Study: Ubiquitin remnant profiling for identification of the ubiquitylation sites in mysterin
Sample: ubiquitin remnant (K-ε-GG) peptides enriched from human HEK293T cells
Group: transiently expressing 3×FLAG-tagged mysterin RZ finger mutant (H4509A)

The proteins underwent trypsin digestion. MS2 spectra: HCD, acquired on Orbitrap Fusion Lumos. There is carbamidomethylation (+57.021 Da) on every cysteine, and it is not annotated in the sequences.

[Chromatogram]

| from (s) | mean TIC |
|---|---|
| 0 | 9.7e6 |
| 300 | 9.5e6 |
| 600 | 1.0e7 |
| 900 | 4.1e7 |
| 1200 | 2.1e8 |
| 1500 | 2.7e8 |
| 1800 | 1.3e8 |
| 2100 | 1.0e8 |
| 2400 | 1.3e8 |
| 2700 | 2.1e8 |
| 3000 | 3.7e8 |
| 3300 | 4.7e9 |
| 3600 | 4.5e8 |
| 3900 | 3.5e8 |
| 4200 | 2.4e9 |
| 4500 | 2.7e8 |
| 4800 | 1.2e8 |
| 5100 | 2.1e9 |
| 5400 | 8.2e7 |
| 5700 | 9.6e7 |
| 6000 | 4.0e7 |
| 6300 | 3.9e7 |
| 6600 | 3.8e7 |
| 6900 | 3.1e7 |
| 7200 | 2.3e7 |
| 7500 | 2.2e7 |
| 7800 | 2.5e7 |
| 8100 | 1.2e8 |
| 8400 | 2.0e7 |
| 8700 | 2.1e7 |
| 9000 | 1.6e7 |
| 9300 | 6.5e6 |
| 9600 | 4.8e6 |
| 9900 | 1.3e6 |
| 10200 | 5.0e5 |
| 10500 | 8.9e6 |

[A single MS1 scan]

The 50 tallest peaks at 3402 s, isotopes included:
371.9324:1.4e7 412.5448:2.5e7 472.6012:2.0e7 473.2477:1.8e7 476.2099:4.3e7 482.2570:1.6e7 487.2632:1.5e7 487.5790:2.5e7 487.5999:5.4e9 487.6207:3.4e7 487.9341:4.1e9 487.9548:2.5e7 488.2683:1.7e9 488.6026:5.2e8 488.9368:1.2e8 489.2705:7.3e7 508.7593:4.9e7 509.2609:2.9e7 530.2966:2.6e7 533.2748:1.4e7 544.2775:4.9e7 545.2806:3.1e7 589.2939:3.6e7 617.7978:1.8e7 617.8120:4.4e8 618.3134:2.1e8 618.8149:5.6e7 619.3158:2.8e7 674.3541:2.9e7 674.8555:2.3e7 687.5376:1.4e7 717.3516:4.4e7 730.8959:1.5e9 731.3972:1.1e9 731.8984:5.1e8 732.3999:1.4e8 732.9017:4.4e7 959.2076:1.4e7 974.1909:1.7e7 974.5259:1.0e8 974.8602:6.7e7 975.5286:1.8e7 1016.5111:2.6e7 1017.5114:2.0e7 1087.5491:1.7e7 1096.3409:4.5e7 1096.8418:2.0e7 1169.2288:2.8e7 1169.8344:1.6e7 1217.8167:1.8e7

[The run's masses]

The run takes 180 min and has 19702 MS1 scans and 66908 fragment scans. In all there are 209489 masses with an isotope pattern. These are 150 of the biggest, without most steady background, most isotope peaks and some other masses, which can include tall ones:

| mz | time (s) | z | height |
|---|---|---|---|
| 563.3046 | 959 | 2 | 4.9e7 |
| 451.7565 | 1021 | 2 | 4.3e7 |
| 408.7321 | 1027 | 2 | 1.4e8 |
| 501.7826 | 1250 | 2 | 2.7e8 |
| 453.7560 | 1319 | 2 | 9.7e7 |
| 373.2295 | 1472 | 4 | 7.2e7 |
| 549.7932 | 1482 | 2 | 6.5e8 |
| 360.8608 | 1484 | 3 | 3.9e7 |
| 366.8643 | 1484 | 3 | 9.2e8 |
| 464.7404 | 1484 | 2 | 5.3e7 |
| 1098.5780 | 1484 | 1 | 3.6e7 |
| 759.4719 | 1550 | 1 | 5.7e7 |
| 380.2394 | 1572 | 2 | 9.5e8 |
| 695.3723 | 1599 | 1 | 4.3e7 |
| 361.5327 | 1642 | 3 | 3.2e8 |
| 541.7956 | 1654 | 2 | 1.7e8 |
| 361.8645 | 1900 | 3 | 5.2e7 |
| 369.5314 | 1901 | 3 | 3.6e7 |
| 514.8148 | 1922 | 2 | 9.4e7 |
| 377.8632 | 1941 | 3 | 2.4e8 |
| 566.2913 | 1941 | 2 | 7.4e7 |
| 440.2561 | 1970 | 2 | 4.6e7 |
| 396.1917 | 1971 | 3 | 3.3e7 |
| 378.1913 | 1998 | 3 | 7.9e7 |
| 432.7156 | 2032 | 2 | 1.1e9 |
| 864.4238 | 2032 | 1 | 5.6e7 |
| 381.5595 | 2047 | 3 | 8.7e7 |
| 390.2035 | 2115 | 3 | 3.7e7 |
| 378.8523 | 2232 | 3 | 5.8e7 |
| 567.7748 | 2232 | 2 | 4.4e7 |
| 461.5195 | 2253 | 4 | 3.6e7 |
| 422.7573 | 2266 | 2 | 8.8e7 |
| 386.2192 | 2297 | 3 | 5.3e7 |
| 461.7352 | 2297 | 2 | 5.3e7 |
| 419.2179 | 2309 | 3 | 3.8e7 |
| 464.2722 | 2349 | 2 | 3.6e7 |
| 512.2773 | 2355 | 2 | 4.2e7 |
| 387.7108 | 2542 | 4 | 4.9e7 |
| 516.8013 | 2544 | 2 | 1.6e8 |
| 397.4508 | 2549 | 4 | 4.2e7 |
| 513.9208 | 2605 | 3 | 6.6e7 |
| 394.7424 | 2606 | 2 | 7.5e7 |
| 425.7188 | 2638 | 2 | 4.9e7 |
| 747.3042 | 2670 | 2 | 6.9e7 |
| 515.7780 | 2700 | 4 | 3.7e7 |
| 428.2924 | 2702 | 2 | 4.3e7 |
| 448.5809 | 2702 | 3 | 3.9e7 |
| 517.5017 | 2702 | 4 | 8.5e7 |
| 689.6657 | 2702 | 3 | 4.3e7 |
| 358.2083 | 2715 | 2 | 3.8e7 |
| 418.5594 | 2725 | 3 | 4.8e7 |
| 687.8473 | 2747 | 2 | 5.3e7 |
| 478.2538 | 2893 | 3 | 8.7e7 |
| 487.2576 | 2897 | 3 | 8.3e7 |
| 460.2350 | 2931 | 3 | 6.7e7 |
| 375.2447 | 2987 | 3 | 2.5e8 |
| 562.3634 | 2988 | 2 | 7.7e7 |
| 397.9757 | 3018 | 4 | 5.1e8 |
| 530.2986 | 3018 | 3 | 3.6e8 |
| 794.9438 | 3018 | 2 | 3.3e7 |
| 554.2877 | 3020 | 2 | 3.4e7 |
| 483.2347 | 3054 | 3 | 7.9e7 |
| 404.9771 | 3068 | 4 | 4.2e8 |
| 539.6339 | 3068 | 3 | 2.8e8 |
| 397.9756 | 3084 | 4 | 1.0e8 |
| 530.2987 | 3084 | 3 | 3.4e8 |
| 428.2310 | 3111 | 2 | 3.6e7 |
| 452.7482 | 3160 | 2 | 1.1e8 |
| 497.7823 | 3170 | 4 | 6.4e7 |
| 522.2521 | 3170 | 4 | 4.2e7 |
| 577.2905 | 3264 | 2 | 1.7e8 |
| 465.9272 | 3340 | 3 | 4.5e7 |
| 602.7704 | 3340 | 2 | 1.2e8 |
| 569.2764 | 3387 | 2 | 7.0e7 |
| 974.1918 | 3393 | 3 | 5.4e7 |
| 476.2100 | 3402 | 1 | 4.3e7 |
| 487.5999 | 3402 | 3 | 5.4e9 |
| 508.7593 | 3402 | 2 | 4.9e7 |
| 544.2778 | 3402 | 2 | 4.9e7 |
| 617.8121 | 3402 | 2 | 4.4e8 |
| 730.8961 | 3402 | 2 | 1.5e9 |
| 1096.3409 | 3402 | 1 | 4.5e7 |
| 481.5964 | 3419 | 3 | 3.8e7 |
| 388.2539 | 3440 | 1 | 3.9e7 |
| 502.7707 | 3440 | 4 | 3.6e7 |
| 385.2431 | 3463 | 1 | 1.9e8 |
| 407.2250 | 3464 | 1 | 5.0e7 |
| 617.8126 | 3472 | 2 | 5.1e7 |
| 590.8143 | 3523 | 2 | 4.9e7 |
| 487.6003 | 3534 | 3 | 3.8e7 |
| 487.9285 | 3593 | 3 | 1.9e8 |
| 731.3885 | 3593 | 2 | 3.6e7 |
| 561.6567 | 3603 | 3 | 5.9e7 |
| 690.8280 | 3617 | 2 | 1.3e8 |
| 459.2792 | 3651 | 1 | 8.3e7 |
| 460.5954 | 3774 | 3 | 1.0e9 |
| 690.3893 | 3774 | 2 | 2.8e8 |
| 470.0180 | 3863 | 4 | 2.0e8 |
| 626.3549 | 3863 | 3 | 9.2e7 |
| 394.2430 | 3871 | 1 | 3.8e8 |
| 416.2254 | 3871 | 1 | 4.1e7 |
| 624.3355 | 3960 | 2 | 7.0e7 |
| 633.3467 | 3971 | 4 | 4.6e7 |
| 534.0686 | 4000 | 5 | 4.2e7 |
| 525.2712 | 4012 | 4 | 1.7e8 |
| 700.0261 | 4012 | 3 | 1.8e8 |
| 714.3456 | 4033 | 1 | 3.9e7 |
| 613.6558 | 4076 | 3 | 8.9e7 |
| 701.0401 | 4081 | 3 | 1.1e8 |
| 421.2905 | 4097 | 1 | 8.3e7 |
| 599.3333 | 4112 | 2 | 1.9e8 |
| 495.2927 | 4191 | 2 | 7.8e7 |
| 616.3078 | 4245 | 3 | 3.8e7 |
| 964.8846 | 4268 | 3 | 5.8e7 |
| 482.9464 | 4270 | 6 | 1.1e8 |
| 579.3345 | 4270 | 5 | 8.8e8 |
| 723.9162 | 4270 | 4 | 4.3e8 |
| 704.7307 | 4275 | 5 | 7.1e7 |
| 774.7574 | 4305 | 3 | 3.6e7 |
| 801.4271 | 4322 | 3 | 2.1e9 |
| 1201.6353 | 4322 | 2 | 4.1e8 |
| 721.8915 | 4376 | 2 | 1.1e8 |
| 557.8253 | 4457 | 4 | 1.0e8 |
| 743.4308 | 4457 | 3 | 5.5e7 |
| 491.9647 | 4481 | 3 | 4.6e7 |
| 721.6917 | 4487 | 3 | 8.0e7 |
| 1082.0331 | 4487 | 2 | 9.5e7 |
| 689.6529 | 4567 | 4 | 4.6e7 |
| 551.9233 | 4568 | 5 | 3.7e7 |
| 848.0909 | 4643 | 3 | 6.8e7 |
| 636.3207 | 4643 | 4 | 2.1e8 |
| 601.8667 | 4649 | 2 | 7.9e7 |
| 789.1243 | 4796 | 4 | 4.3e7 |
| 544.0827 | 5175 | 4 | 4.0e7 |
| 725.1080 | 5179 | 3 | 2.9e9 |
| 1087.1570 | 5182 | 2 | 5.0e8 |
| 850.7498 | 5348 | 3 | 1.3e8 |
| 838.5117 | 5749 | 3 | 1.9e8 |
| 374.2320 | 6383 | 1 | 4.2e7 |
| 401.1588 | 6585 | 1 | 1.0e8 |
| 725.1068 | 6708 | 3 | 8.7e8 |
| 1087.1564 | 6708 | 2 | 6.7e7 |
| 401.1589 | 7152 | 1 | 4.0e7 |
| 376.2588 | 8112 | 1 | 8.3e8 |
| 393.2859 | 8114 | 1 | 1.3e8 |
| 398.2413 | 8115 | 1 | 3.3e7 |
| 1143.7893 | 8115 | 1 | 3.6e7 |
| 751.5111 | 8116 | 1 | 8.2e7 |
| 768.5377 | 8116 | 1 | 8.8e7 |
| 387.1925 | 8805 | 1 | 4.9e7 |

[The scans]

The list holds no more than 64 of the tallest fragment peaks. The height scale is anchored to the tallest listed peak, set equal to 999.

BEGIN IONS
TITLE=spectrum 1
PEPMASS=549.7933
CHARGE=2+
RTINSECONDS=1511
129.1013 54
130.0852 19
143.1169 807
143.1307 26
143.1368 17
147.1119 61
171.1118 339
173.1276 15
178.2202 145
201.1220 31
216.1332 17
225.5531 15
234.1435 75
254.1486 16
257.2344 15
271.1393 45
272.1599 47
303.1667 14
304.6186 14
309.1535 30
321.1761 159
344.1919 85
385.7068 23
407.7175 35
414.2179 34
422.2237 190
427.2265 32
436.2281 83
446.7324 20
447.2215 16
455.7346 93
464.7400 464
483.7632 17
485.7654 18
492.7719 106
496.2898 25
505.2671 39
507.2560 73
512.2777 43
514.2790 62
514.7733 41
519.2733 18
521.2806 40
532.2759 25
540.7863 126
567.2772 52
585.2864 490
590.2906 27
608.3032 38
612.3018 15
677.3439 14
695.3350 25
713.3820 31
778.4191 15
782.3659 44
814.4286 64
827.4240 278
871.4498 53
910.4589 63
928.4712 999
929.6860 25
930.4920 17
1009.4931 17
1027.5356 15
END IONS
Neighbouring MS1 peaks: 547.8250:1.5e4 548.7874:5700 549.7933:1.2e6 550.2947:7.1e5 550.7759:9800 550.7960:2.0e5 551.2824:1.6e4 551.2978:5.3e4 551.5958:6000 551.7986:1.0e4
Assignments: 129.1013 [y1-H2O], 130.0852 [y1-NH3], 143.1169 [a2], 147.1119 [y1], 171.1118 [b2], 173.1276 [int VT-CO], 201.1220 [int VT], 216.1332 [y2-H2O], 234.1435 [y2], 254.1486 [b3-H2O], 272.1599 [b3], 303.1667 [y3-H2O], 321.1761 [y3], 344.1919 [int TK(gg)], 414.2179 [y6++], 422.2237 [y4], 455.7346 [y7-H2O++], 464.7400 [y7++], 496.2898 [b4-H2O], 505.2671 [y8-H2O++], 507.2560 [int TK(gg)Y], 514.2790 [y8++], 540.7863 [parent-H2O++], 567.2772 [y5-H2O], 585.2864 [y5], 608.3032 [int TK(gg)YT], 778.4191 [b6], 827.4240 [y6], 910.4589 [y7-H2O], 928.4712 [y7], 1027.5356 [y8]
First choice: AVTK(gg)YTSSK (prob. 99%)

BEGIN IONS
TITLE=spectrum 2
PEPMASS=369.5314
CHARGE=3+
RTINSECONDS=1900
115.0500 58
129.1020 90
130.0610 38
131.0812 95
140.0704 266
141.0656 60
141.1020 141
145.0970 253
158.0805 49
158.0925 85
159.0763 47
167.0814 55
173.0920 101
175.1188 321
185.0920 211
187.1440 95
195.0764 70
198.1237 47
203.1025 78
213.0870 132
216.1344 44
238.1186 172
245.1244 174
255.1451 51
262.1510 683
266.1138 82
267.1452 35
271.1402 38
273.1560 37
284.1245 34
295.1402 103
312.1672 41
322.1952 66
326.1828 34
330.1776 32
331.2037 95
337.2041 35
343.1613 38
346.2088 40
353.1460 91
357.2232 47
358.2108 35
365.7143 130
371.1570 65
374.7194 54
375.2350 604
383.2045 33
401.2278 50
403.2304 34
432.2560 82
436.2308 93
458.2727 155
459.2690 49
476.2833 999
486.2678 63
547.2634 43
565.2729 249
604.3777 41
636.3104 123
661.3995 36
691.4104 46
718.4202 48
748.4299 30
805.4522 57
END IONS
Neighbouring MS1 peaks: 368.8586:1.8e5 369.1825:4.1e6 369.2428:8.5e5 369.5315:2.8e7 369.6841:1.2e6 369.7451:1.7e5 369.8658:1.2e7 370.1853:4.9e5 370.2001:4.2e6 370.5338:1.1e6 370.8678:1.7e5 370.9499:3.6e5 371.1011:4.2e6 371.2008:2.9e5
Assignments: 131.0812 [int AS-CO], 141.0656 [int AS-H2O], 145.0970 [int TA-CO], 158.0925 [y1-NH3], 159.0763 [int AS], 173.0920 [int TA], 175.1188 [y1], 203.1025 [a2], 213.0870 [b2-H2O], 245.1244 [y2-NH3], 262.1510 [y2], 284.1245 [b3-H2O], 312.1672 [int SK(gg)-H2O], 330.1776 [int SK(gg)], 357.2232 [y3-H2O], 358.2108 [y3-NH3], 371.1570 [b4-H2O], 375.2350 [y3], 403.2304 [y6++], 458.2727 [y4-H2O], 476.2833 [y4], 718.4202 [y5], 805.4522 [y6]
First choice: ETASK(gg)TLSR (prob. 99%)

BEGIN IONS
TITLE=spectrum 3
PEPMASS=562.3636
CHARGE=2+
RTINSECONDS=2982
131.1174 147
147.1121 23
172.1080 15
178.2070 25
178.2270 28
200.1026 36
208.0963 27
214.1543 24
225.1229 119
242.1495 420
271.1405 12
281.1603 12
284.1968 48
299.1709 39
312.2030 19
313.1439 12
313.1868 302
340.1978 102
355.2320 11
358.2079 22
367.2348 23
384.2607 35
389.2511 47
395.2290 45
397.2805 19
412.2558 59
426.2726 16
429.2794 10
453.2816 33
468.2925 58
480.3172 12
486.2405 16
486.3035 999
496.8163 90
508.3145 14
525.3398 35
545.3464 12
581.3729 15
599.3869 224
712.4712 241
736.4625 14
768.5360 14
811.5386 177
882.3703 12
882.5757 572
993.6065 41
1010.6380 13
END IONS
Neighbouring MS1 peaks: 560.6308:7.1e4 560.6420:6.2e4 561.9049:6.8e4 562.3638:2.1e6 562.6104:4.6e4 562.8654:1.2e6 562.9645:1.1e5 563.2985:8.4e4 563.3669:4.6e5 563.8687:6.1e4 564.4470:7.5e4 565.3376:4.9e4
Assignments: 147.1121 [y1], 172.1080 [int QA-CO], 200.1026 [int QA], 214.1543 [a2], 225.1229 [b2-NH3], 242.1495 [b2], 284.1968 [int AVL], 299.1709 [int QAV], 312.2030 [int PK(gg)-CO], 313.1868 [b3], 340.1978 [int PK(gg)], 384.2607 [a4], 389.2511 [y2], 395.2290 [b4-NH3], 397.2805 [int AVLL], 412.2558 [b4], 453.2816 [int LPK(gg)], 468.2925 [y3-H2O], 486.3035 [y3], 508.3145 [b5-NH3], 525.3398 [b5], 581.3729 [y4-H2O], 599.3869 [y4], 712.4712 [y5], 811.5386 [y6], 882.5757 [y7], 993.6065 [y8-NH3], 1010.6380 [y8]
First choice: IQAVLLPK(gg)K (prob. 98%)

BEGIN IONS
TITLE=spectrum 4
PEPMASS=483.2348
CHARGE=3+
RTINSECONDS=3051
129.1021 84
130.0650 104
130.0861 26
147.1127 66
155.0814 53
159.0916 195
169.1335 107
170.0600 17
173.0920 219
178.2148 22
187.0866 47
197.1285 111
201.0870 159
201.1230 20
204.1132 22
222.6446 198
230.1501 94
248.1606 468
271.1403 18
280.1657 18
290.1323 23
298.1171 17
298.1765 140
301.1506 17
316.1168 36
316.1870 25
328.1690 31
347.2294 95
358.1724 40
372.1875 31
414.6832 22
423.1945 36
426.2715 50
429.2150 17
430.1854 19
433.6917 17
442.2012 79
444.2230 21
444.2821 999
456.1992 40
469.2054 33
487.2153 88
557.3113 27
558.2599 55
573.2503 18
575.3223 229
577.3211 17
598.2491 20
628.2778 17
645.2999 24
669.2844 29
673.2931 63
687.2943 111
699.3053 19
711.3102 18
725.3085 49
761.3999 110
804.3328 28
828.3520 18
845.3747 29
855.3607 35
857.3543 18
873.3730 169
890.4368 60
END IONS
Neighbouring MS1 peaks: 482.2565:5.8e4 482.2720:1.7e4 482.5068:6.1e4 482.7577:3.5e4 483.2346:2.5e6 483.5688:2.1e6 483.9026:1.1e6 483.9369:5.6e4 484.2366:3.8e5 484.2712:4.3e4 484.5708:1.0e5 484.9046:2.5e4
Assignments: 129.1021 [y1-H2O], 130.0861 [y1-NH3], 147.1127 [y1], 159.0916 [W immonium], 169.1335 [int PV-CO], 173.0920 [a2], 197.1285 [int PV], 201.0870 [b2], 201.1230 [int VT], 222.6446 [y4++], 230.1501 [y2-H2O], 248.1606 [y2], 280.1657 [int PVT-H2O], 298.1765 [int PVT], 316.1168 [b3], 328.1690 [int MPV], 347.2294 [y3], 358.1724 [int DK(gg)], 372.1875 [int K(gg)E], 426.2715 [y4-H2O], 429.2150 [int MPVT], 444.2821 [y4], 469.2054 [int EDK(gg)-H2O], 487.2153 [int EDK(gg)], 557.3113 [y5-H2O], 575.3223 [y5], 669.2844 [b5-H2O], 673.2931 [int DK(gg)EW], 687.2943 [b5], 761.3999 [y6], 845.3747 [a6], 855.3607 [b6-H2O], 873.3730 [b6], 890.4368 [y7]
First choice: AEDK(gg)EWMPVTK (prob. 99%)

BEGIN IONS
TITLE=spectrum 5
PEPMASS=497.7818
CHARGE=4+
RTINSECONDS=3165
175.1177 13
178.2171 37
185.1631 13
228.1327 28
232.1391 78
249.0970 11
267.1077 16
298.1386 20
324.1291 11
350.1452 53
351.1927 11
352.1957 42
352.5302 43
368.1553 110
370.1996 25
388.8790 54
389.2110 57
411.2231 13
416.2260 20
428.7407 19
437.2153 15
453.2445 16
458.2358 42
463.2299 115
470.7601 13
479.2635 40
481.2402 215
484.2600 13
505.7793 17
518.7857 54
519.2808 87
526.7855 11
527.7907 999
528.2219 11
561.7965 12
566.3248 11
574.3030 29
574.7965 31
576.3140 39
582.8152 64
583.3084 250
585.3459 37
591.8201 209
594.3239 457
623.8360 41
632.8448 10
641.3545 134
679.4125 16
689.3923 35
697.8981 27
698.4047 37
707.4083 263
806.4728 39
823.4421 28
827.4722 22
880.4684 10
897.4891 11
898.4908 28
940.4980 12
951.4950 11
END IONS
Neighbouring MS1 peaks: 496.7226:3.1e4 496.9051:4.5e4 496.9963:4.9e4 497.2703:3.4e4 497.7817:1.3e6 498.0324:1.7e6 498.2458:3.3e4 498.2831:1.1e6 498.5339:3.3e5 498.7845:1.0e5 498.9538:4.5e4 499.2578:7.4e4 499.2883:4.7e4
Assignments: 175.1177 [y1], 228.1327 [int VQ], 232.1391 [y2], 249.0970 [b2-H2O], 267.1077 [b2], 350.1452 [b3-H2O], 352.1957 [y8+++], 352.5302 [y8+++ isotope], 368.1553 [b3], 428.7407 [y6++], 453.2445 [a4], 458.2358 [y4], 463.2299 [b4-H2O], 479.2635 [y7++], 481.2402 [b4], 518.7857 [y8-H2O++], 519.2808 [y8-NH3++], 527.7907 [y8++], 566.3248 [a5], 576.3140 [b5-H2O], 582.8152 [y9-H2O++], 583.3084 [y9-NH3++], 591.8201 [y9++], 594.3239 [b5], 632.8448 [y10-NH3++], 641.3545 [y10++], 679.4125 [a6], 689.3923 [b6-H2O], 697.8981 [y11++], 698.4047 [y11++ isotope], 707.4083 [b6], 806.4728 [b7], 823.4421 [int PTK(gg)RPE], 898.4908 [b15-H2O++], 940.4980 [y7-NH3]
First choice: (ac)-SHTILLVQPTK(gg)RPEGR (prob. 99%)

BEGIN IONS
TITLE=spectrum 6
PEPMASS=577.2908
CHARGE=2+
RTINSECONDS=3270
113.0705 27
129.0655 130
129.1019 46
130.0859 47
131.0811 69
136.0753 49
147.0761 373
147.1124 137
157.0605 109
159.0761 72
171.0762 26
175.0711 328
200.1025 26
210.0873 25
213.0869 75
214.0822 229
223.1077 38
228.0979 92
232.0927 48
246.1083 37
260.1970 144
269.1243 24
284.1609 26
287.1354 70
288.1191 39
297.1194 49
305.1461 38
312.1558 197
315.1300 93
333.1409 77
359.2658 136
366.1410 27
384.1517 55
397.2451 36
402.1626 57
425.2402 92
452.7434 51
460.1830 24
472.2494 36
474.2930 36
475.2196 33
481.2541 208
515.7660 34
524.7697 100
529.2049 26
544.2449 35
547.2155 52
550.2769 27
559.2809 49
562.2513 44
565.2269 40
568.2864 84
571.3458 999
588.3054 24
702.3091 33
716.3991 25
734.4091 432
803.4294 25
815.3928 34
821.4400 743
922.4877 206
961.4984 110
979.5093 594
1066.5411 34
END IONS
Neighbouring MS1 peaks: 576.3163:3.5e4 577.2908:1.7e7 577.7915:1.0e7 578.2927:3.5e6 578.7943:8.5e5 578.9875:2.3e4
Assignments: 129.1019 [y1-H2O], 130.0859 [y1-NH3], 131.0811 [int GT-CO], 136.0753 [Y immonium], 147.0761 [a2], 147.1124 [y1], 157.0605 [b2-H2O], 159.0761 [int GT], 175.0711 [b2], 213.0869 [int PD], 214.0822 [b3-H2O], 228.0979 [int SGT-H2O], 232.0927 [b3], 246.1083 [int SGT], 260.1970 [y2], 305.1461 [a4], 312.1558 [int PDV], 315.1300 [b4-H2O], 333.1409 [b4], 359.2658 [y3], 402.1626 [b5-H2O], 425.2402 [int PDVL], 452.7434 [y8-H2O++], 474.2930 [y4], 475.2196 [int YPDV], 481.2541 [y9-H2O++], 524.7697 [y10-H2O++], 565.2269 [b6-H2O], 568.2864 [parent-H2O++], 571.3458 [y5], 716.3991 [y6-H2O], 734.4091 [y6], 803.4294 [y7-H2O], 821.4400 [y7], 922.4877 [y8], 961.4984 [y9-H2O], 979.5093 [y9], 1066.5411 [y10]
First choice: SSGTSYPDVLK (prob. 99%)

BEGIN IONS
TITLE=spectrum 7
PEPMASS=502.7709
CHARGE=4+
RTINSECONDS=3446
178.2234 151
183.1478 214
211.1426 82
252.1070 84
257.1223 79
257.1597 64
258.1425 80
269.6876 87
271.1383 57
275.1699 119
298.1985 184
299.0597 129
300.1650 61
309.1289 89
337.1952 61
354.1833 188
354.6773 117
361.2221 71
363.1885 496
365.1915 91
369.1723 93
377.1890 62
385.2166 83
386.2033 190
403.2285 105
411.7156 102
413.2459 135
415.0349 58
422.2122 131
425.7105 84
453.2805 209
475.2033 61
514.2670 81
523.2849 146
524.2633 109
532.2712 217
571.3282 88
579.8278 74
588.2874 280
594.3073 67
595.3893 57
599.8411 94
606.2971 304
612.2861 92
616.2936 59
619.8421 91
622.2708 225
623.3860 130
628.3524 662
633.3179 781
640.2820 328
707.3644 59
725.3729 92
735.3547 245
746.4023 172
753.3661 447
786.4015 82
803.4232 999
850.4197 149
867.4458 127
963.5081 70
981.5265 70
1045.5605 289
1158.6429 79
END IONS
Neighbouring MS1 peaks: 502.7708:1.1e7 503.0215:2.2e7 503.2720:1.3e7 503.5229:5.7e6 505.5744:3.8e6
Assignments: 183.1478 [int PL-CO], 211.1426 [int PL], 252.1070 [int GGH], 257.1223 [int QQ], 257.1597 [y2-H2O], 258.1425 [y2-NH3], 275.1699 [y2], 300.1650 [int K(gg)G], 309.1289 [int GGHG], 337.1952 [a4], 365.1915 [b4], 377.1890 [b8++], 385.2166 [y3-H2O], 386.2033 [y3-NH3], 403.2285 [y3], 413.2459 [int LK(gg)G], 422.2122 [b5], 425.7105 [b9++], 453.2805 [int PLK(gg)], 523.2849 [y8++], 532.2712 [y4], 579.8278 [y9++], 588.2874 [b7-H2O], 606.2971 [b7], 616.2936 [y5-NH3], 619.8421 [y10-NH3++], 623.3860 [int PLK(gg)GI], 628.3524 [y10++], 633.3179 [y5], 725.3729 [a8], 735.3547 [b8-H2O], 746.4023 [y6], 753.3661 [b8], 786.4015 [y7-NH3], 803.4232 [y7], 850.4197 [b9], 867.4458 [b16++], 963.5081 [b10], 1045.5605 [y8], 1158.6429 [y9]
First choice: LGGHGPSFPLK(gg)GITEQQK (prob. 99%)

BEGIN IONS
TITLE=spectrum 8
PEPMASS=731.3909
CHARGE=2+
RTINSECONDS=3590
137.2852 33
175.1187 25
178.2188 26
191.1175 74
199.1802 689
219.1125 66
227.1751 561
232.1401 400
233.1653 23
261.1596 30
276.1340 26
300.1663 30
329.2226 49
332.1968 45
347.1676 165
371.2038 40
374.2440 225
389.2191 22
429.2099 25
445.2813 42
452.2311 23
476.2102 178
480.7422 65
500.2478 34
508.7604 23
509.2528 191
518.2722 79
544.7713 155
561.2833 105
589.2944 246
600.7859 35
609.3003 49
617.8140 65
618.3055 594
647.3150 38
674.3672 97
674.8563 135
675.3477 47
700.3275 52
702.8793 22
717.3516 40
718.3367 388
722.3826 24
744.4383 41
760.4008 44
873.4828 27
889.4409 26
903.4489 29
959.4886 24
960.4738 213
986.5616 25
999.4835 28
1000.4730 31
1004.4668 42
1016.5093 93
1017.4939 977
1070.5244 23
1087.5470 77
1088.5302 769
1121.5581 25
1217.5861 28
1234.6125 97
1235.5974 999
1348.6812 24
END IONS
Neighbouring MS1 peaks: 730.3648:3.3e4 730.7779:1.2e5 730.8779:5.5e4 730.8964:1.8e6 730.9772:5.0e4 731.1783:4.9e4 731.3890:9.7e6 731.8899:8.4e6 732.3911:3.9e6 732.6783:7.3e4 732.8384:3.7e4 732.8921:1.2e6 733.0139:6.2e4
Assignments: 175.1187 [y1], 374.2440 [y3], 589.2944 [b5], 674.3672 [y11++], 722.3826 [parent-H2O++], 760.4008 [y6], 873.4828 [y7], 959.4886 [b8], 1070.5244 [b9-H2O], 1088.5302 [b9]
First choice: NM(ox)LLTLEQEAKR (prob. 40%); else anything else (prob. 60%)

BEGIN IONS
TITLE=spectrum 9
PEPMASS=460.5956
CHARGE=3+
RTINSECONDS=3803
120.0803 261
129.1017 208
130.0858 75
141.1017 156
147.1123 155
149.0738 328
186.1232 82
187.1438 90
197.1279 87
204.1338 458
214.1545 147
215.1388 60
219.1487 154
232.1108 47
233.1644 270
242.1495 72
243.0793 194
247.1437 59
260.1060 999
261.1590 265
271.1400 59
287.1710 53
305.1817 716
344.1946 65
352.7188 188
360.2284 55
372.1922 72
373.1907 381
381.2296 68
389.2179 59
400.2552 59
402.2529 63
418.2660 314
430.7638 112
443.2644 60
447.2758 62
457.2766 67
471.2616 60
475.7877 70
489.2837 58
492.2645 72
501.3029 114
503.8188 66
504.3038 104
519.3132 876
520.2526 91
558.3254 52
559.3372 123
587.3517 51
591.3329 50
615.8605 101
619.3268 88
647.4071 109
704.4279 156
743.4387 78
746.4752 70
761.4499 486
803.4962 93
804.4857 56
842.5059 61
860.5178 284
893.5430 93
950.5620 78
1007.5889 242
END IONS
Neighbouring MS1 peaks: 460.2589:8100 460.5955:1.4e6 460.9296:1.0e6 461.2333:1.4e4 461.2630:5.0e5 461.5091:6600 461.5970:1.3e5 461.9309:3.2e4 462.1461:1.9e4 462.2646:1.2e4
Assignments: 120.0803 [F immonium], 129.1017 [y1-H2O], 130.0858 [y1-NH3], 147.1123 [y1], 186.1232 [y2-H2O], 204.1338 [y2], 287.1710 [y3-H2O], 305.1817 [y3], 360.2284 [int IFV], 373.1907 [int MQI], 389.2179 [int QIF], 400.2552 [y4-H2O], 418.2660 [y4], 447.2758 [y8++], 501.3029 [y5-H2O], 503.8188 [y9++], 519.3132 [y5], 559.3372 [y10-NH3++], 647.4071 [y6], 746.4752 [y7], 893.5430 [y8]
First choice: GGMQIFVKTLTGK (prob. 99%)

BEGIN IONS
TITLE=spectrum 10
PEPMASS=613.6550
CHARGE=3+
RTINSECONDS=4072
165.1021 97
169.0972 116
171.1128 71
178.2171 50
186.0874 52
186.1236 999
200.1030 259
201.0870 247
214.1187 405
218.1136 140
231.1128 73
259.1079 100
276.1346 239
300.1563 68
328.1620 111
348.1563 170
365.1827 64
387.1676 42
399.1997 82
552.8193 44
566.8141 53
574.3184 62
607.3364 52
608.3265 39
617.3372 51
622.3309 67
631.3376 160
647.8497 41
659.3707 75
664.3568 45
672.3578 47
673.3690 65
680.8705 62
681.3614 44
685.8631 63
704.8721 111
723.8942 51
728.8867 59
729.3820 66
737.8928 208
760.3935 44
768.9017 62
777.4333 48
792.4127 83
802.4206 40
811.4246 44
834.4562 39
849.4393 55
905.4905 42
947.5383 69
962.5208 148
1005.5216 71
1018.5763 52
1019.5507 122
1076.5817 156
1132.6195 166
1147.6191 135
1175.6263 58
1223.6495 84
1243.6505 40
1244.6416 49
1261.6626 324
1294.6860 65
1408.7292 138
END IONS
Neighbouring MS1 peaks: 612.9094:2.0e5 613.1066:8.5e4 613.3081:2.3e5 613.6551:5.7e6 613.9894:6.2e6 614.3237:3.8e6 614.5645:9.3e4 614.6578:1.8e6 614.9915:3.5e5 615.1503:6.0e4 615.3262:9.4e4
Assignments: 171.1128 [int LG], 186.0874 [int NA], 186.1236 [a2], 200.1030 [y2-H2O], 201.0870 [y2-NH3], 214.1187 [b2], 218.1136 [y2], 276.1346 [int FQ], 300.1563 [int GLE], 328.1620 [b3], 348.1563 [y3-NH3], 365.1827 [y3], 399.1997 [b4], 673.3690 [b13++], 728.8867 [b14-H2O++], 729.3820 [b14-NH3++], 737.8928 [b14++], 760.3935 [y7-NH3], 802.4206 [b15-H2O++], 811.4246 [b15++], 1005.5216 [b9], 1175.6263 [b11]
First choice: NVNAGGHK(gg)LGLGLEFQA (prob. 99%)

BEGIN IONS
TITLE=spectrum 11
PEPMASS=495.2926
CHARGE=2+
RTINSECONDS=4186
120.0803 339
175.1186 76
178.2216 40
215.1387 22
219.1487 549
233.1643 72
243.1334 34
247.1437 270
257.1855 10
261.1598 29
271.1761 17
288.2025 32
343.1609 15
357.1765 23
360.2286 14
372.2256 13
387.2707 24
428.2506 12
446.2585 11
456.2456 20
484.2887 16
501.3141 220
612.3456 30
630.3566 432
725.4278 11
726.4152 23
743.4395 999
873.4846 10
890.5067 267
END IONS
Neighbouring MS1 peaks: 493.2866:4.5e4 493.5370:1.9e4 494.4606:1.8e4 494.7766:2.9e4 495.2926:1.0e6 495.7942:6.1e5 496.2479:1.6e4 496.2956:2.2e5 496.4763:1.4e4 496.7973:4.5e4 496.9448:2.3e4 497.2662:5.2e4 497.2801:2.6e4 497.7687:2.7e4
Assignments: 120.0803 [F immonium], 175.1186 [y1], 215.1387 [int LE-CO], 219.1487 [a2], 233.1643 [int FL-CO], 243.1334 [int LE], 247.1437 [b2], 261.1598 [int FL], 271.1761 [y2-NH3], 288.2025 [y2], 343.1609 [int ENV], 357.1765 [int LEN], 360.2286 [b3], 372.2256 [y6++], 387.2707 [y3], 456.2456 [int LENV], 484.2887 [y4-NH3], 501.3141 [y4], 612.3456 [y5-H2O], 630.3566 [y5], 725.4278 [y6-H2O], 726.4152 [y6-NH3], 743.4395 [y6], 873.4846 [y7-NH3], 890.5067 [y7]
First choice: VFLENVIR (prob. 99%)

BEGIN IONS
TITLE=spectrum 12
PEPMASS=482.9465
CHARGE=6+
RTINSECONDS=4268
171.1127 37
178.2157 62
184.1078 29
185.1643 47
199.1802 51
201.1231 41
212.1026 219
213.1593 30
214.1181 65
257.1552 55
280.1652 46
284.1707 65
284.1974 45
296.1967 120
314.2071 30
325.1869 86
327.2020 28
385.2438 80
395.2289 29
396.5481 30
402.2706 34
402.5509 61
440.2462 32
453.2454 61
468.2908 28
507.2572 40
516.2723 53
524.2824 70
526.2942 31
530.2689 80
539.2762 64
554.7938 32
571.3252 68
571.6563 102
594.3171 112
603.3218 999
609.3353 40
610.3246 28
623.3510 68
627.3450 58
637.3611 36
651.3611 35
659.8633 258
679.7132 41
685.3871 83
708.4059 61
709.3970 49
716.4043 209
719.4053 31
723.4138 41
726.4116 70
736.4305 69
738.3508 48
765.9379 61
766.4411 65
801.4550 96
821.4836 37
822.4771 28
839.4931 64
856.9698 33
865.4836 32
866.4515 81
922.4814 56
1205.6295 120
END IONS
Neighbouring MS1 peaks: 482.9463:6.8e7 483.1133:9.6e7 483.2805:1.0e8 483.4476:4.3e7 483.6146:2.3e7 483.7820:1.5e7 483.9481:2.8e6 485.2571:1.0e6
Assignments: 171.1127 [int AV], 184.1078 [int PN-CO], 185.1643 [int VL-CO], 201.1231 [b2], 212.1026 [int PN], 213.1593 [int VL], 214.1181 [int GGV], 284.1707 [y2], 284.1974 [int AVL], 296.1967 [b3-H2O], 314.2071 [b3], 325.1869 [int LPN], 327.2020 [int GGVL], 385.2438 [b4], 402.5509 [y9+++], 440.2462 [y10+++], 453.2454 [int PNIQ], 468.2908 [int PK(gg)K], 524.2824 [int PNIQA], 554.7938 [y8++], 594.3171 [y9-H2O++], 603.3218 [y9++], 609.3353 [b7-H2O], 610.3246 [b7-NH3], 623.3510 [int PNIQAV], 627.3450 [b7], 659.8633 [y10++], 685.3871 [y17+++], 708.4059 [b8-H2O], 716.4043 [y11++], 726.4116 [b8], 738.3508 [y6], 765.9379 [y12++], 766.4411 [y12++ isotope], 801.4550 [y13++], 821.4836 [b9-H2O], 822.4771 [b9-NH3], 839.4931 [b9], 856.9698 [y14-NH3++], 865.4836 [y14++], 866.4515 [y7], 1205.6295 [y9]
First choice: VTIAQGGVLPNIQAVLLPK(gg)KTESHHK (prob. 90%); else VTIAQGGVLPNIQAVLLPKK(gg)TESHHK (prob. 5%)

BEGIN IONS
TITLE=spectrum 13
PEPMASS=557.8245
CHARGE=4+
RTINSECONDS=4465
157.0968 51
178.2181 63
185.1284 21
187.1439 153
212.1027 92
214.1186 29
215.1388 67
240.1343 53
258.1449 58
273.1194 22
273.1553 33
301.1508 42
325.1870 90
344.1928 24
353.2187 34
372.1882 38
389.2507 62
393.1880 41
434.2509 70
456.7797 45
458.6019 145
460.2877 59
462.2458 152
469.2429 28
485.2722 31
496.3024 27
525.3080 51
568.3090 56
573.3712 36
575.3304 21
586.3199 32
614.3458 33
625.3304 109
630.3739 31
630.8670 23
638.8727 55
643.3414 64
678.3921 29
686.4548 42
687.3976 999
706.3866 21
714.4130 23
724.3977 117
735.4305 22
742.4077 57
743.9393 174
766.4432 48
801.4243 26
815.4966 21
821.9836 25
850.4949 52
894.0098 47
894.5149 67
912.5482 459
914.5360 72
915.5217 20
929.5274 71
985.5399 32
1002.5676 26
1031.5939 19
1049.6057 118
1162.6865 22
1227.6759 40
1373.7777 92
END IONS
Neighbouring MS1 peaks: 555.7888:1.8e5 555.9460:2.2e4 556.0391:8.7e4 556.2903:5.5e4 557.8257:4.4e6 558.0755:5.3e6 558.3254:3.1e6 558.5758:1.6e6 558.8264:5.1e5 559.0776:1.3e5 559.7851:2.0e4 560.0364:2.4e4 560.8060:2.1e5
Assignments: 157.0968 [b2], 185.1284 [int IA], 187.1439 [int TI-CO], 212.1027 [int PN], 214.1186 [int GGV], 215.1388 [int TI], 240.1343 [b3-H2O], 258.1449 [b3], 273.1194 [int ASGG], 301.1508 [int SGGV], 325.1870 [int LPN], 353.2187 [b4-H2O], 389.2507 [y2], 456.7797 [y7++], 458.6019 [y11+++], 460.2877 [y3], 462.2458 [int PNIH], 525.3080 [y8++], 568.3090 [b7-H2O], 573.3712 [y4], 586.3199 [b7], 625.3304 [b8-H2O], 638.8727 [y10++], 643.3414 [b8], 678.3921 [y11-H2O++], 686.4548 [y5], 687.3976 [y11++], 714.4130 [a9], 724.3977 [b9-H2O], 735.4305 [y12-NH3++], 742.4077 [b9], 743.9393 [y12++], 766.4432 [int PELLAK(gg)], 815.4966 [y6], 821.9836 [y14++], 850.4949 [y15++], 894.0098 [y16++], 894.5149 [y16++ isotope], 912.5482 [y7], 929.5274 [y17++], 1031.5939 [y8-H2O], 1049.6057 [y8], 1162.6865 [y9], 1373.7777 [y11]
First choice: GVTIASGGVLPNIHPELLAK(gg)K (prob. 99%)

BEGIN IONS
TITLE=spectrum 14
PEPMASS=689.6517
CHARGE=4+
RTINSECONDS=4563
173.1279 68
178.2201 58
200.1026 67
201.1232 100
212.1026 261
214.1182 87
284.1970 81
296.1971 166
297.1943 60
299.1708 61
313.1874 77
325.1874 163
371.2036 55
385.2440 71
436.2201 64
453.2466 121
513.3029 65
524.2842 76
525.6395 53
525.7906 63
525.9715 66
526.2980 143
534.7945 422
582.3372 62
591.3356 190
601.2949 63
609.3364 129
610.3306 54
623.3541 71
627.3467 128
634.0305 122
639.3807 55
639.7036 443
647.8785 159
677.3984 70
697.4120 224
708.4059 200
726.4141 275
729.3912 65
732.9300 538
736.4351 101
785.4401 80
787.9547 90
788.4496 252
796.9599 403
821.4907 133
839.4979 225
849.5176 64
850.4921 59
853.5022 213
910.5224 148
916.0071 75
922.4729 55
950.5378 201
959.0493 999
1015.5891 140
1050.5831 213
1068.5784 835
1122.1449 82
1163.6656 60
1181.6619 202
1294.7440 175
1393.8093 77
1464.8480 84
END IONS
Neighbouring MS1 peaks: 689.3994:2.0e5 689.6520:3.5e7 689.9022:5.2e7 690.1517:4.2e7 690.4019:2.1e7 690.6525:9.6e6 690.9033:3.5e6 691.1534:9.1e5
Assignments: 173.1279 [a2], 200.1026 [int AQ], 201.1232 [b2], 212.1026 [int PN], 214.1182 [int GGV], 284.1970 [int AVL], 296.1971 [b3-H2O], 299.1708 [int QAV], 313.1874 [int IAQ], 325.1874 [int LPN], 371.2036 [y3], 385.2440 [b4], 453.2466 [int PNIQ], 513.3029 [b5], 524.2842 [int PNIQA], 525.7906 [y8-H2O++], 534.7945 [y8++], 591.3356 [y9++], 601.2949 [y5], 609.3364 [b7-H2O], 623.3541 [int PNIQAV], 627.3467 [b7], 639.7036 [y16+++], 647.8785 [y10++], 677.3984 [y17+++], 697.4120 [y11++], 708.4059 [b8-H2O], 726.4141 [b8], 729.3912 [y6], 732.9300 [y12++], 787.9547 [y13-H2O++], 788.4496 [y13-NH3++], 796.9599 [y13++], 821.4907 [b9-H2O], 839.4979 [b9], 853.5022 [y14++], 910.5224 [y15++], 950.5378 [y16-NH3++], 959.0493 [y16++], 1015.5891 [y17++], 1068.5784 [y8], 1122.1449 [y20++], 1181.6619 [y9], 1294.7440 [y10], 1393.8093 [y11], 1464.8480 [y12]
First choice: VTIAQGGVLPNIQAVLLPK(gg)KTESHK (prob. 95%)

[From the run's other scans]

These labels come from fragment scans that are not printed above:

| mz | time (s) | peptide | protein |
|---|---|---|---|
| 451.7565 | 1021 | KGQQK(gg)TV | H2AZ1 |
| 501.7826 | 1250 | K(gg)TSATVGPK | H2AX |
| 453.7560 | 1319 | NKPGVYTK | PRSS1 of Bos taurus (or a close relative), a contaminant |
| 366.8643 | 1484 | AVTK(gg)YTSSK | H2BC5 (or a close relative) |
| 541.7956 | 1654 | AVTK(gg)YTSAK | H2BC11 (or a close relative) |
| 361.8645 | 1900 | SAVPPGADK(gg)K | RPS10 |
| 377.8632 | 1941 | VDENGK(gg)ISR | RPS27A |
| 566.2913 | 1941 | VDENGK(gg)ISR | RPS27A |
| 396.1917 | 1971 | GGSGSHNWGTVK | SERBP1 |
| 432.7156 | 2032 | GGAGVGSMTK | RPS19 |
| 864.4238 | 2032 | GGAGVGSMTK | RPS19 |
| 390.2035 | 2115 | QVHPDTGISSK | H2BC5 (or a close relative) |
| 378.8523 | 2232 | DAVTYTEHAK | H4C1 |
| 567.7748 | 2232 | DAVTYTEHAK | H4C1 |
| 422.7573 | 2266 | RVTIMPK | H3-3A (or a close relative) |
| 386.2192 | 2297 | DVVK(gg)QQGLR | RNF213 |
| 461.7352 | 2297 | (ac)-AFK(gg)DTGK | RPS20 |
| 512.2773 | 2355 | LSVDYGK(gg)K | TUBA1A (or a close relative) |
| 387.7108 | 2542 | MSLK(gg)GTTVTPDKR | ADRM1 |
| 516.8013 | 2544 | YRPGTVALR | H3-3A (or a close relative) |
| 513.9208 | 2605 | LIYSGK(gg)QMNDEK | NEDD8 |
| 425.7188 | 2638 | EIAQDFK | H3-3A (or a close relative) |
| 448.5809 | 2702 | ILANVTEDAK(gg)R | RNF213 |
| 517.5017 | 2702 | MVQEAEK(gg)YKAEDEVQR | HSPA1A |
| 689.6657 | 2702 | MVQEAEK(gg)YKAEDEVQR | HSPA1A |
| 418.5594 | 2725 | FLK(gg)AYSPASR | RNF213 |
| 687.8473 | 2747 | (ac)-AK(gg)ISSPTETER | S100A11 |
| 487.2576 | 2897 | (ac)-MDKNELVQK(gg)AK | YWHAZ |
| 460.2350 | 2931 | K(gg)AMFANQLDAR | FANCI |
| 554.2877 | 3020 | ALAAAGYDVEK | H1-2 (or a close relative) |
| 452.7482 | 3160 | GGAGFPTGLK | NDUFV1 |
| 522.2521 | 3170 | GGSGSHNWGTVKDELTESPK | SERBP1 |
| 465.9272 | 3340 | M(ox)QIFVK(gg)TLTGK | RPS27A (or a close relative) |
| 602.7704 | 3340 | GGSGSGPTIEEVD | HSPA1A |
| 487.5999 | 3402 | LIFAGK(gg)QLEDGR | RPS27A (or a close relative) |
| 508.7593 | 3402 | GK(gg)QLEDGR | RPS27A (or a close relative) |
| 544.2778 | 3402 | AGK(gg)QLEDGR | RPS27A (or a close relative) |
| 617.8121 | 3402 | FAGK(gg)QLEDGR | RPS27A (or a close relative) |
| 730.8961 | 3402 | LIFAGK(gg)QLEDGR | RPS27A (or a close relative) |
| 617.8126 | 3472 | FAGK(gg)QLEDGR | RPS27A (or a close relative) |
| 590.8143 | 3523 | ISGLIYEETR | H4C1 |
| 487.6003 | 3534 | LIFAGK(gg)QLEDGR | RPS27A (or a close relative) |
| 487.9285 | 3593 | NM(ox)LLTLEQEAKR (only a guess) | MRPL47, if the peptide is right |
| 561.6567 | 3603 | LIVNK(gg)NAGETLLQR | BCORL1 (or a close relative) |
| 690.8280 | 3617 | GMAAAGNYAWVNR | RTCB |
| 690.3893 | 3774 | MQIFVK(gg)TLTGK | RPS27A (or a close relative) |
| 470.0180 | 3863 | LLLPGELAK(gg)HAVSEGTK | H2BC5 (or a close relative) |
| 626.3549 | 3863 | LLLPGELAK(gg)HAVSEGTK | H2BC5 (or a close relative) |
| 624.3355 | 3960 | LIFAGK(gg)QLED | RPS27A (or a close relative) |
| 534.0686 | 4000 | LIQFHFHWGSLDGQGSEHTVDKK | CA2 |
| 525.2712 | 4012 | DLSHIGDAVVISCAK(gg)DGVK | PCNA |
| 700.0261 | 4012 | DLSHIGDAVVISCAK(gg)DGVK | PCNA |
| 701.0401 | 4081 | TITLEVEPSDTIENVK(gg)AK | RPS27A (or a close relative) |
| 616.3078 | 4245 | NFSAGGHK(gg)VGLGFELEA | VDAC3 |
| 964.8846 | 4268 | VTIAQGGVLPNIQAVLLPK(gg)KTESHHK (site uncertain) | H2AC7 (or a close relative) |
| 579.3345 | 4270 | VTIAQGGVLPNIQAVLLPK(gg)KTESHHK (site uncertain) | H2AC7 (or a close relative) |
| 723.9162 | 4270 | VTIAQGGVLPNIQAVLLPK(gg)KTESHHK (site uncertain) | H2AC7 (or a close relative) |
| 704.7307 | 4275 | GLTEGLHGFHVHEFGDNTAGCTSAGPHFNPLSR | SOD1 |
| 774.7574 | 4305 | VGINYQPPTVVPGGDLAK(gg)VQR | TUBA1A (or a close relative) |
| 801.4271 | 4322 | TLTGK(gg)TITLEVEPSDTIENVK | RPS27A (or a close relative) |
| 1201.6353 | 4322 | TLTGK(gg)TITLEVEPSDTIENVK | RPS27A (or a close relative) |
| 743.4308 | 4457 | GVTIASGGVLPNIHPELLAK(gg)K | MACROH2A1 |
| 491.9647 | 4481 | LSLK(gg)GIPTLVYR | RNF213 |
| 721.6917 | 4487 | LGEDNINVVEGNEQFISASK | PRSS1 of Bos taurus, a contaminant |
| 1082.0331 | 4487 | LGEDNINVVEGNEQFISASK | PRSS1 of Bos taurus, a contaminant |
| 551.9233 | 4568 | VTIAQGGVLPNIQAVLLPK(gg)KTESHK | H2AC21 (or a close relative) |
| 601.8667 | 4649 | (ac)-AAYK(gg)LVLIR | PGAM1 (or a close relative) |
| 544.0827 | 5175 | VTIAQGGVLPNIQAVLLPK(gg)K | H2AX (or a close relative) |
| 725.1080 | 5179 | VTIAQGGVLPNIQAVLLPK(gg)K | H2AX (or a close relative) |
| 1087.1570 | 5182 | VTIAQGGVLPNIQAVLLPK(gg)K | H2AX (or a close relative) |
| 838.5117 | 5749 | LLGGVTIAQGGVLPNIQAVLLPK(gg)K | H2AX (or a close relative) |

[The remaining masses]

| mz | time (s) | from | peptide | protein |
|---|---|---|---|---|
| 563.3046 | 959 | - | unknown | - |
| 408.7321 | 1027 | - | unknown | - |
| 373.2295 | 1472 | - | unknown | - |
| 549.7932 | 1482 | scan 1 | AVTK(gg)YTSSK | H2BC5 (or a close relative) |
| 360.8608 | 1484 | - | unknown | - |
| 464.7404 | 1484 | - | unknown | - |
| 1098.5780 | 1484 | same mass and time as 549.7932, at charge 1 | AVTK(gg)YTSSK | H2BC5 (or a close relative) |
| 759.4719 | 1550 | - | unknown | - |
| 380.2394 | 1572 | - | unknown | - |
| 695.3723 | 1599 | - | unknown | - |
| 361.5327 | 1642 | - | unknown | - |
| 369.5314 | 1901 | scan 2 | ETASK(gg)TLSR | RNF213 |
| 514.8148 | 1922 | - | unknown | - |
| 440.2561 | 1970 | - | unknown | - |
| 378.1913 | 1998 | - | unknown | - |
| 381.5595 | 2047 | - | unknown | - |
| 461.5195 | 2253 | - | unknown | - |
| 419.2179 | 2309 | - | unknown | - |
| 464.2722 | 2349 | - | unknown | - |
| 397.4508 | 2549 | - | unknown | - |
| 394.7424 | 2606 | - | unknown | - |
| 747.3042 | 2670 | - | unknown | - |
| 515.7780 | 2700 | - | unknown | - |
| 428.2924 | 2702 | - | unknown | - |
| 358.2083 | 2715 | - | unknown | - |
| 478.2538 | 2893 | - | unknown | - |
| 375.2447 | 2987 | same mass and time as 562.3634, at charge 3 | IQAVLLPK(gg)K | H2AX (or a close relative) |
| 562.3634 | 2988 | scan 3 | IQAVLLPK(gg)K | H2AX (or a close relative) |
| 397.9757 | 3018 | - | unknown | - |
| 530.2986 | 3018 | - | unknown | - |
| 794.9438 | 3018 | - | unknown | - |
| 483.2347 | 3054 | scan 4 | AEDK(gg)EWMPVTK | RPS2 |
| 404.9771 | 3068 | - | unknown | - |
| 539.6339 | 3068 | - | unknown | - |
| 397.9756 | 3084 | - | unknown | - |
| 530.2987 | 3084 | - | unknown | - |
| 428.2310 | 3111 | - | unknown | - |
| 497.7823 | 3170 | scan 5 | (ac)-SHTILLVQPTK(gg)RPEGR | ERH |
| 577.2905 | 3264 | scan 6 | SSGTSYPDVLK | PRSS1 of Bos taurus, a contaminant |
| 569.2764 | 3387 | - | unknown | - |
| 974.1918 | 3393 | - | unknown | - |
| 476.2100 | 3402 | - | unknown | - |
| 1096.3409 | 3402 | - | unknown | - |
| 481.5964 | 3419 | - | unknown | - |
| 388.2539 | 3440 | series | likely an ethoxylated polymer, one of a series with steps of C2H4O | - |
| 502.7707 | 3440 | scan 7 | LGGHGPSFPLK(gg)GITEQQK | XRCC5 |
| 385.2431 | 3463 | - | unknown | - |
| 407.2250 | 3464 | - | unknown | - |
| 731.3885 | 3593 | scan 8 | NM(ox)LLTLEQEAKR (only a guess) | MRPL47, if the peptide is right |
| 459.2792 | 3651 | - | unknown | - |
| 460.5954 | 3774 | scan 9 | GGMQIFVKTLTGK | UBC (or a close relative) |
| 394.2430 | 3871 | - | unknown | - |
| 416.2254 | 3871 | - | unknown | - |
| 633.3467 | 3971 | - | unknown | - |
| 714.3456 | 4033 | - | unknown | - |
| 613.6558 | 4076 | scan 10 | NVNAGGHK(gg)LGLGLEFQA | VDAC1 |
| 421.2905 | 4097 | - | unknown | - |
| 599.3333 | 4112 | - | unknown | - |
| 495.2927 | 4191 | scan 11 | VFLENVIR | H4C1 |
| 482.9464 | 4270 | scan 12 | VTIAQGGVLPNIQAVLLPK(gg)KTESHHK (site uncertain) | H2AC7 (or a close relative) |
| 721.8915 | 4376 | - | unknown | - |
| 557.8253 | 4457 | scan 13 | GVTIASGGVLPNIHPELLAK(gg)K | MACROH2A1 |
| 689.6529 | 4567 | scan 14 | VTIAQGGVLPNIQAVLLPK(gg)KTESHK | H2AC21 (or a close relative) |
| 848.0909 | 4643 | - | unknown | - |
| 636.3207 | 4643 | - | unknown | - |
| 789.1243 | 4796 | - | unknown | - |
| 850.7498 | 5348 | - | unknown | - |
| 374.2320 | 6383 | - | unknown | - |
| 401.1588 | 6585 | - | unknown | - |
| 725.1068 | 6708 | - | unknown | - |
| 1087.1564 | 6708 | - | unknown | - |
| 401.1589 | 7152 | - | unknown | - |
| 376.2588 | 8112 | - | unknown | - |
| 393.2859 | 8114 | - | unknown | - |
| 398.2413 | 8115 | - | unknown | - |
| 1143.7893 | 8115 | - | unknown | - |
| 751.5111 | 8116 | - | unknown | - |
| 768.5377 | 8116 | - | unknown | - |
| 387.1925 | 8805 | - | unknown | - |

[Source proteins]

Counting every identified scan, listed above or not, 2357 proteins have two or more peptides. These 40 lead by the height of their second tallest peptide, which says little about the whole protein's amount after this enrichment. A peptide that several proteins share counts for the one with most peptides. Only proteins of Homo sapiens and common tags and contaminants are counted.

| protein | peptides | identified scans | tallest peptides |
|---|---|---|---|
| Ubiquitin-ribosomal protein eS31 fusion protein (RPS27A, P62979) | 53 | 564 | 5.4e9 2.1e9 1.6e9 |
| Histone H2AX (H2AX, P16104) | 32 | 186 | 2.9e9 2.7e8 2.7e8 |
| Histone H2B type 1-D (H2BC5, P58876) | 23 | 91 | 9.2e8 2.0e8 7.9e7 |
| Serine protease 1 (PRSS1, P00760, Bos taurus), a common contaminant | 19 | 82 | 1.7e8 1.4e8 9.7e7 |
| Histone H3.3 (H3-3A, P84243) | 17 | 31 | 1.6e8 8.8e7 6.0e7 |
| Heat shock 70 kDa protein 1A (HSPA1A, P0DMV8) | 55 | 128 | 1.2e8 8.5e7 1.5e7 |
| Histone H4 (H4C1, P62805) | 18 | 61 | 1.9e8 7.8e7 5.8e7 |
| E3 ubiquitin-protein ligase RNF213 (RNF213, Q63HN8) | 341 | 851 | 5.3e7 4.8e7 4.6e7 |
| Tubulin alpha-1A chain (TUBA1A, Q71U36) (or a close relative) | 42 | 143 | 4.2e7 3.6e7 3.1e7 |
| Histone H1.2 (H1-2, P16403) | 31 | 68 | 1.4e8 3.4e7 1.7e7 |
| SERPINE1 mRNA-binding protein 1 (SERBP1, Q8NC51) | 26 | 41 | 4.2e7 3.3e7 9.6e5 |
| Actin, cytoplasmic 2 (ACTG1, P63261) | 39 | 138 | 3.1e7 2.8e7 2.8e7 |
| Core histone macro-H2A.1 (MACROH2A1, O75367) | 24 | 64 | 1.0e8 2.8e7 1.6e7 |
| Secretory carrier-associated membrane protein 3 (SCAMP3, O14828) | 9 | 20 | 2.9e7 2.7e7 6.9e6 |
| Small ribosomal subunit protein uS10 (RPS20, P60866) | 10 | 19 | 5.3e7 2.7e7 1.9e7 |
| Small ribosomal subunit protein uS5 (RPS2, P15880) | 22 | 46 | 7.9e7 2.3e7 7.0e6 |
| Histone H2A.Z (H2AZ1, P0C0S5) | 6 | 13 | 4.3e7 2.3e7 2.6e6 |
| Ubiquitin-like protein NEDD8 (NEDD8, Q15843) | 11 | 36 | 6.6e7 2.2e7 6.8e6 |
| Tubulin beta chain (TUBB, P07437) | 38 | 135 | 7.1e7 1.9e7 1.1e7 |
| Elongation factor 1-alpha 1 (EEF1A1, P68104) (or a close relative) | 46 | 250 | 2.0e7 1.7e7 1.6e7 |
| Small ribosomal subunit protein eS10 (RPS10, P46783) | 11 | 39 | 5.2e7 1.7e7 1.2e7 |
| Heterogeneous nuclear ribonucleoprotein D0 (HNRNPD, Q14103) | 17 | 31 | 2.0e7 1.6e7 8.6e6 |
| Proteasomal ubiquitin receptor ADRM1 (ADRM1, Q16186) | 10 | 20 | 4.9e7 1.6e7 1.2e7 |
| Heat shock cognate 71 kDa protein (HSPA8, P11142) | 59 | 134 | 8.3e7 1.5e7 1.1e7 |
| Transitional endoplasmic reticulum ATPase (VCP, P55072) | 50 | 89 | 1.9e7 1.5e7 1.4e7 |
| Carbonic anhydrase 2 (CA2, P00918) | 19 | 60 | 4.2e7 1.5e7 3.0e6 |
| Ubiquitin-conjugating enzyme E2 N (UBE2N, P61088) | 8 | 16 | 1.6e7 1.5e7 7.1e6 |
| Protein S100-A11 (S100A11, P31949) | 7 | 14 | 5.3e7 1.5e7 1.0e7 |
| Heat shock protein HSP 90-beta (HSP90AB1, P08238) | 78 | 158 | 2.0e7 1.4e7 1.1e7 |
| Heterogeneous nuclear ribonucleoprotein A/B (HNRNPAB, Q99729) | 20 | 31 | 1.4e7 1.4e7 3.4e6 |
| Alpha-enolase (ENO1, P06733) | 46 | 81 | 2.3e7 1.3e7 1.2e7 |
| 14-3-3 protein epsilon (YWHAE, P62258) | 33 | 61 | 1.8e7 1.3e7 6.3e6 |
| L-lactate dehydrogenase B chain (LDHB, P07195) | 22 | 36 | 2.0e7 1.3e7 7.9e6 |
| Small ubiquitin-related modifier 2 (SUMO2, P61956) | 12 | 28 | 2.0e7 1.3e7 1.1e7 |
| Eukaryotic initiation factor 4A-I (EIF4A1, P60842) | 35 | 99 | 1.5e7 1.2e7 1.2e7 |
| Heterogeneous nuclear ribonucleoproteins A2/B1 (HNRNPA2B1, P22626) | 25 | 67 | 2.0e7 1.2e7 6.2e6 |
| L-lactate dehydrogenase A chain (LDHA, P00338) | 30 | 58 | 2.1e7 1.2e7 9.6e6 |
| ADP/ATP translocase 2 (SLC25A5, P05141) | 25 | 50 | 1.2e7 1.2e7 4.9e6 |
| Large ribosomal subunit protein eL30 (RPL30, P62888) | 18 | 42 | 2.3e7 1.2e7 1.0e7 |
| E3 ubiquitin-protein ligase ARIH1 (ARIH1, Q9Y4X5) | 6 | 20 | 1.4e7 1.1e7 8.9e5 |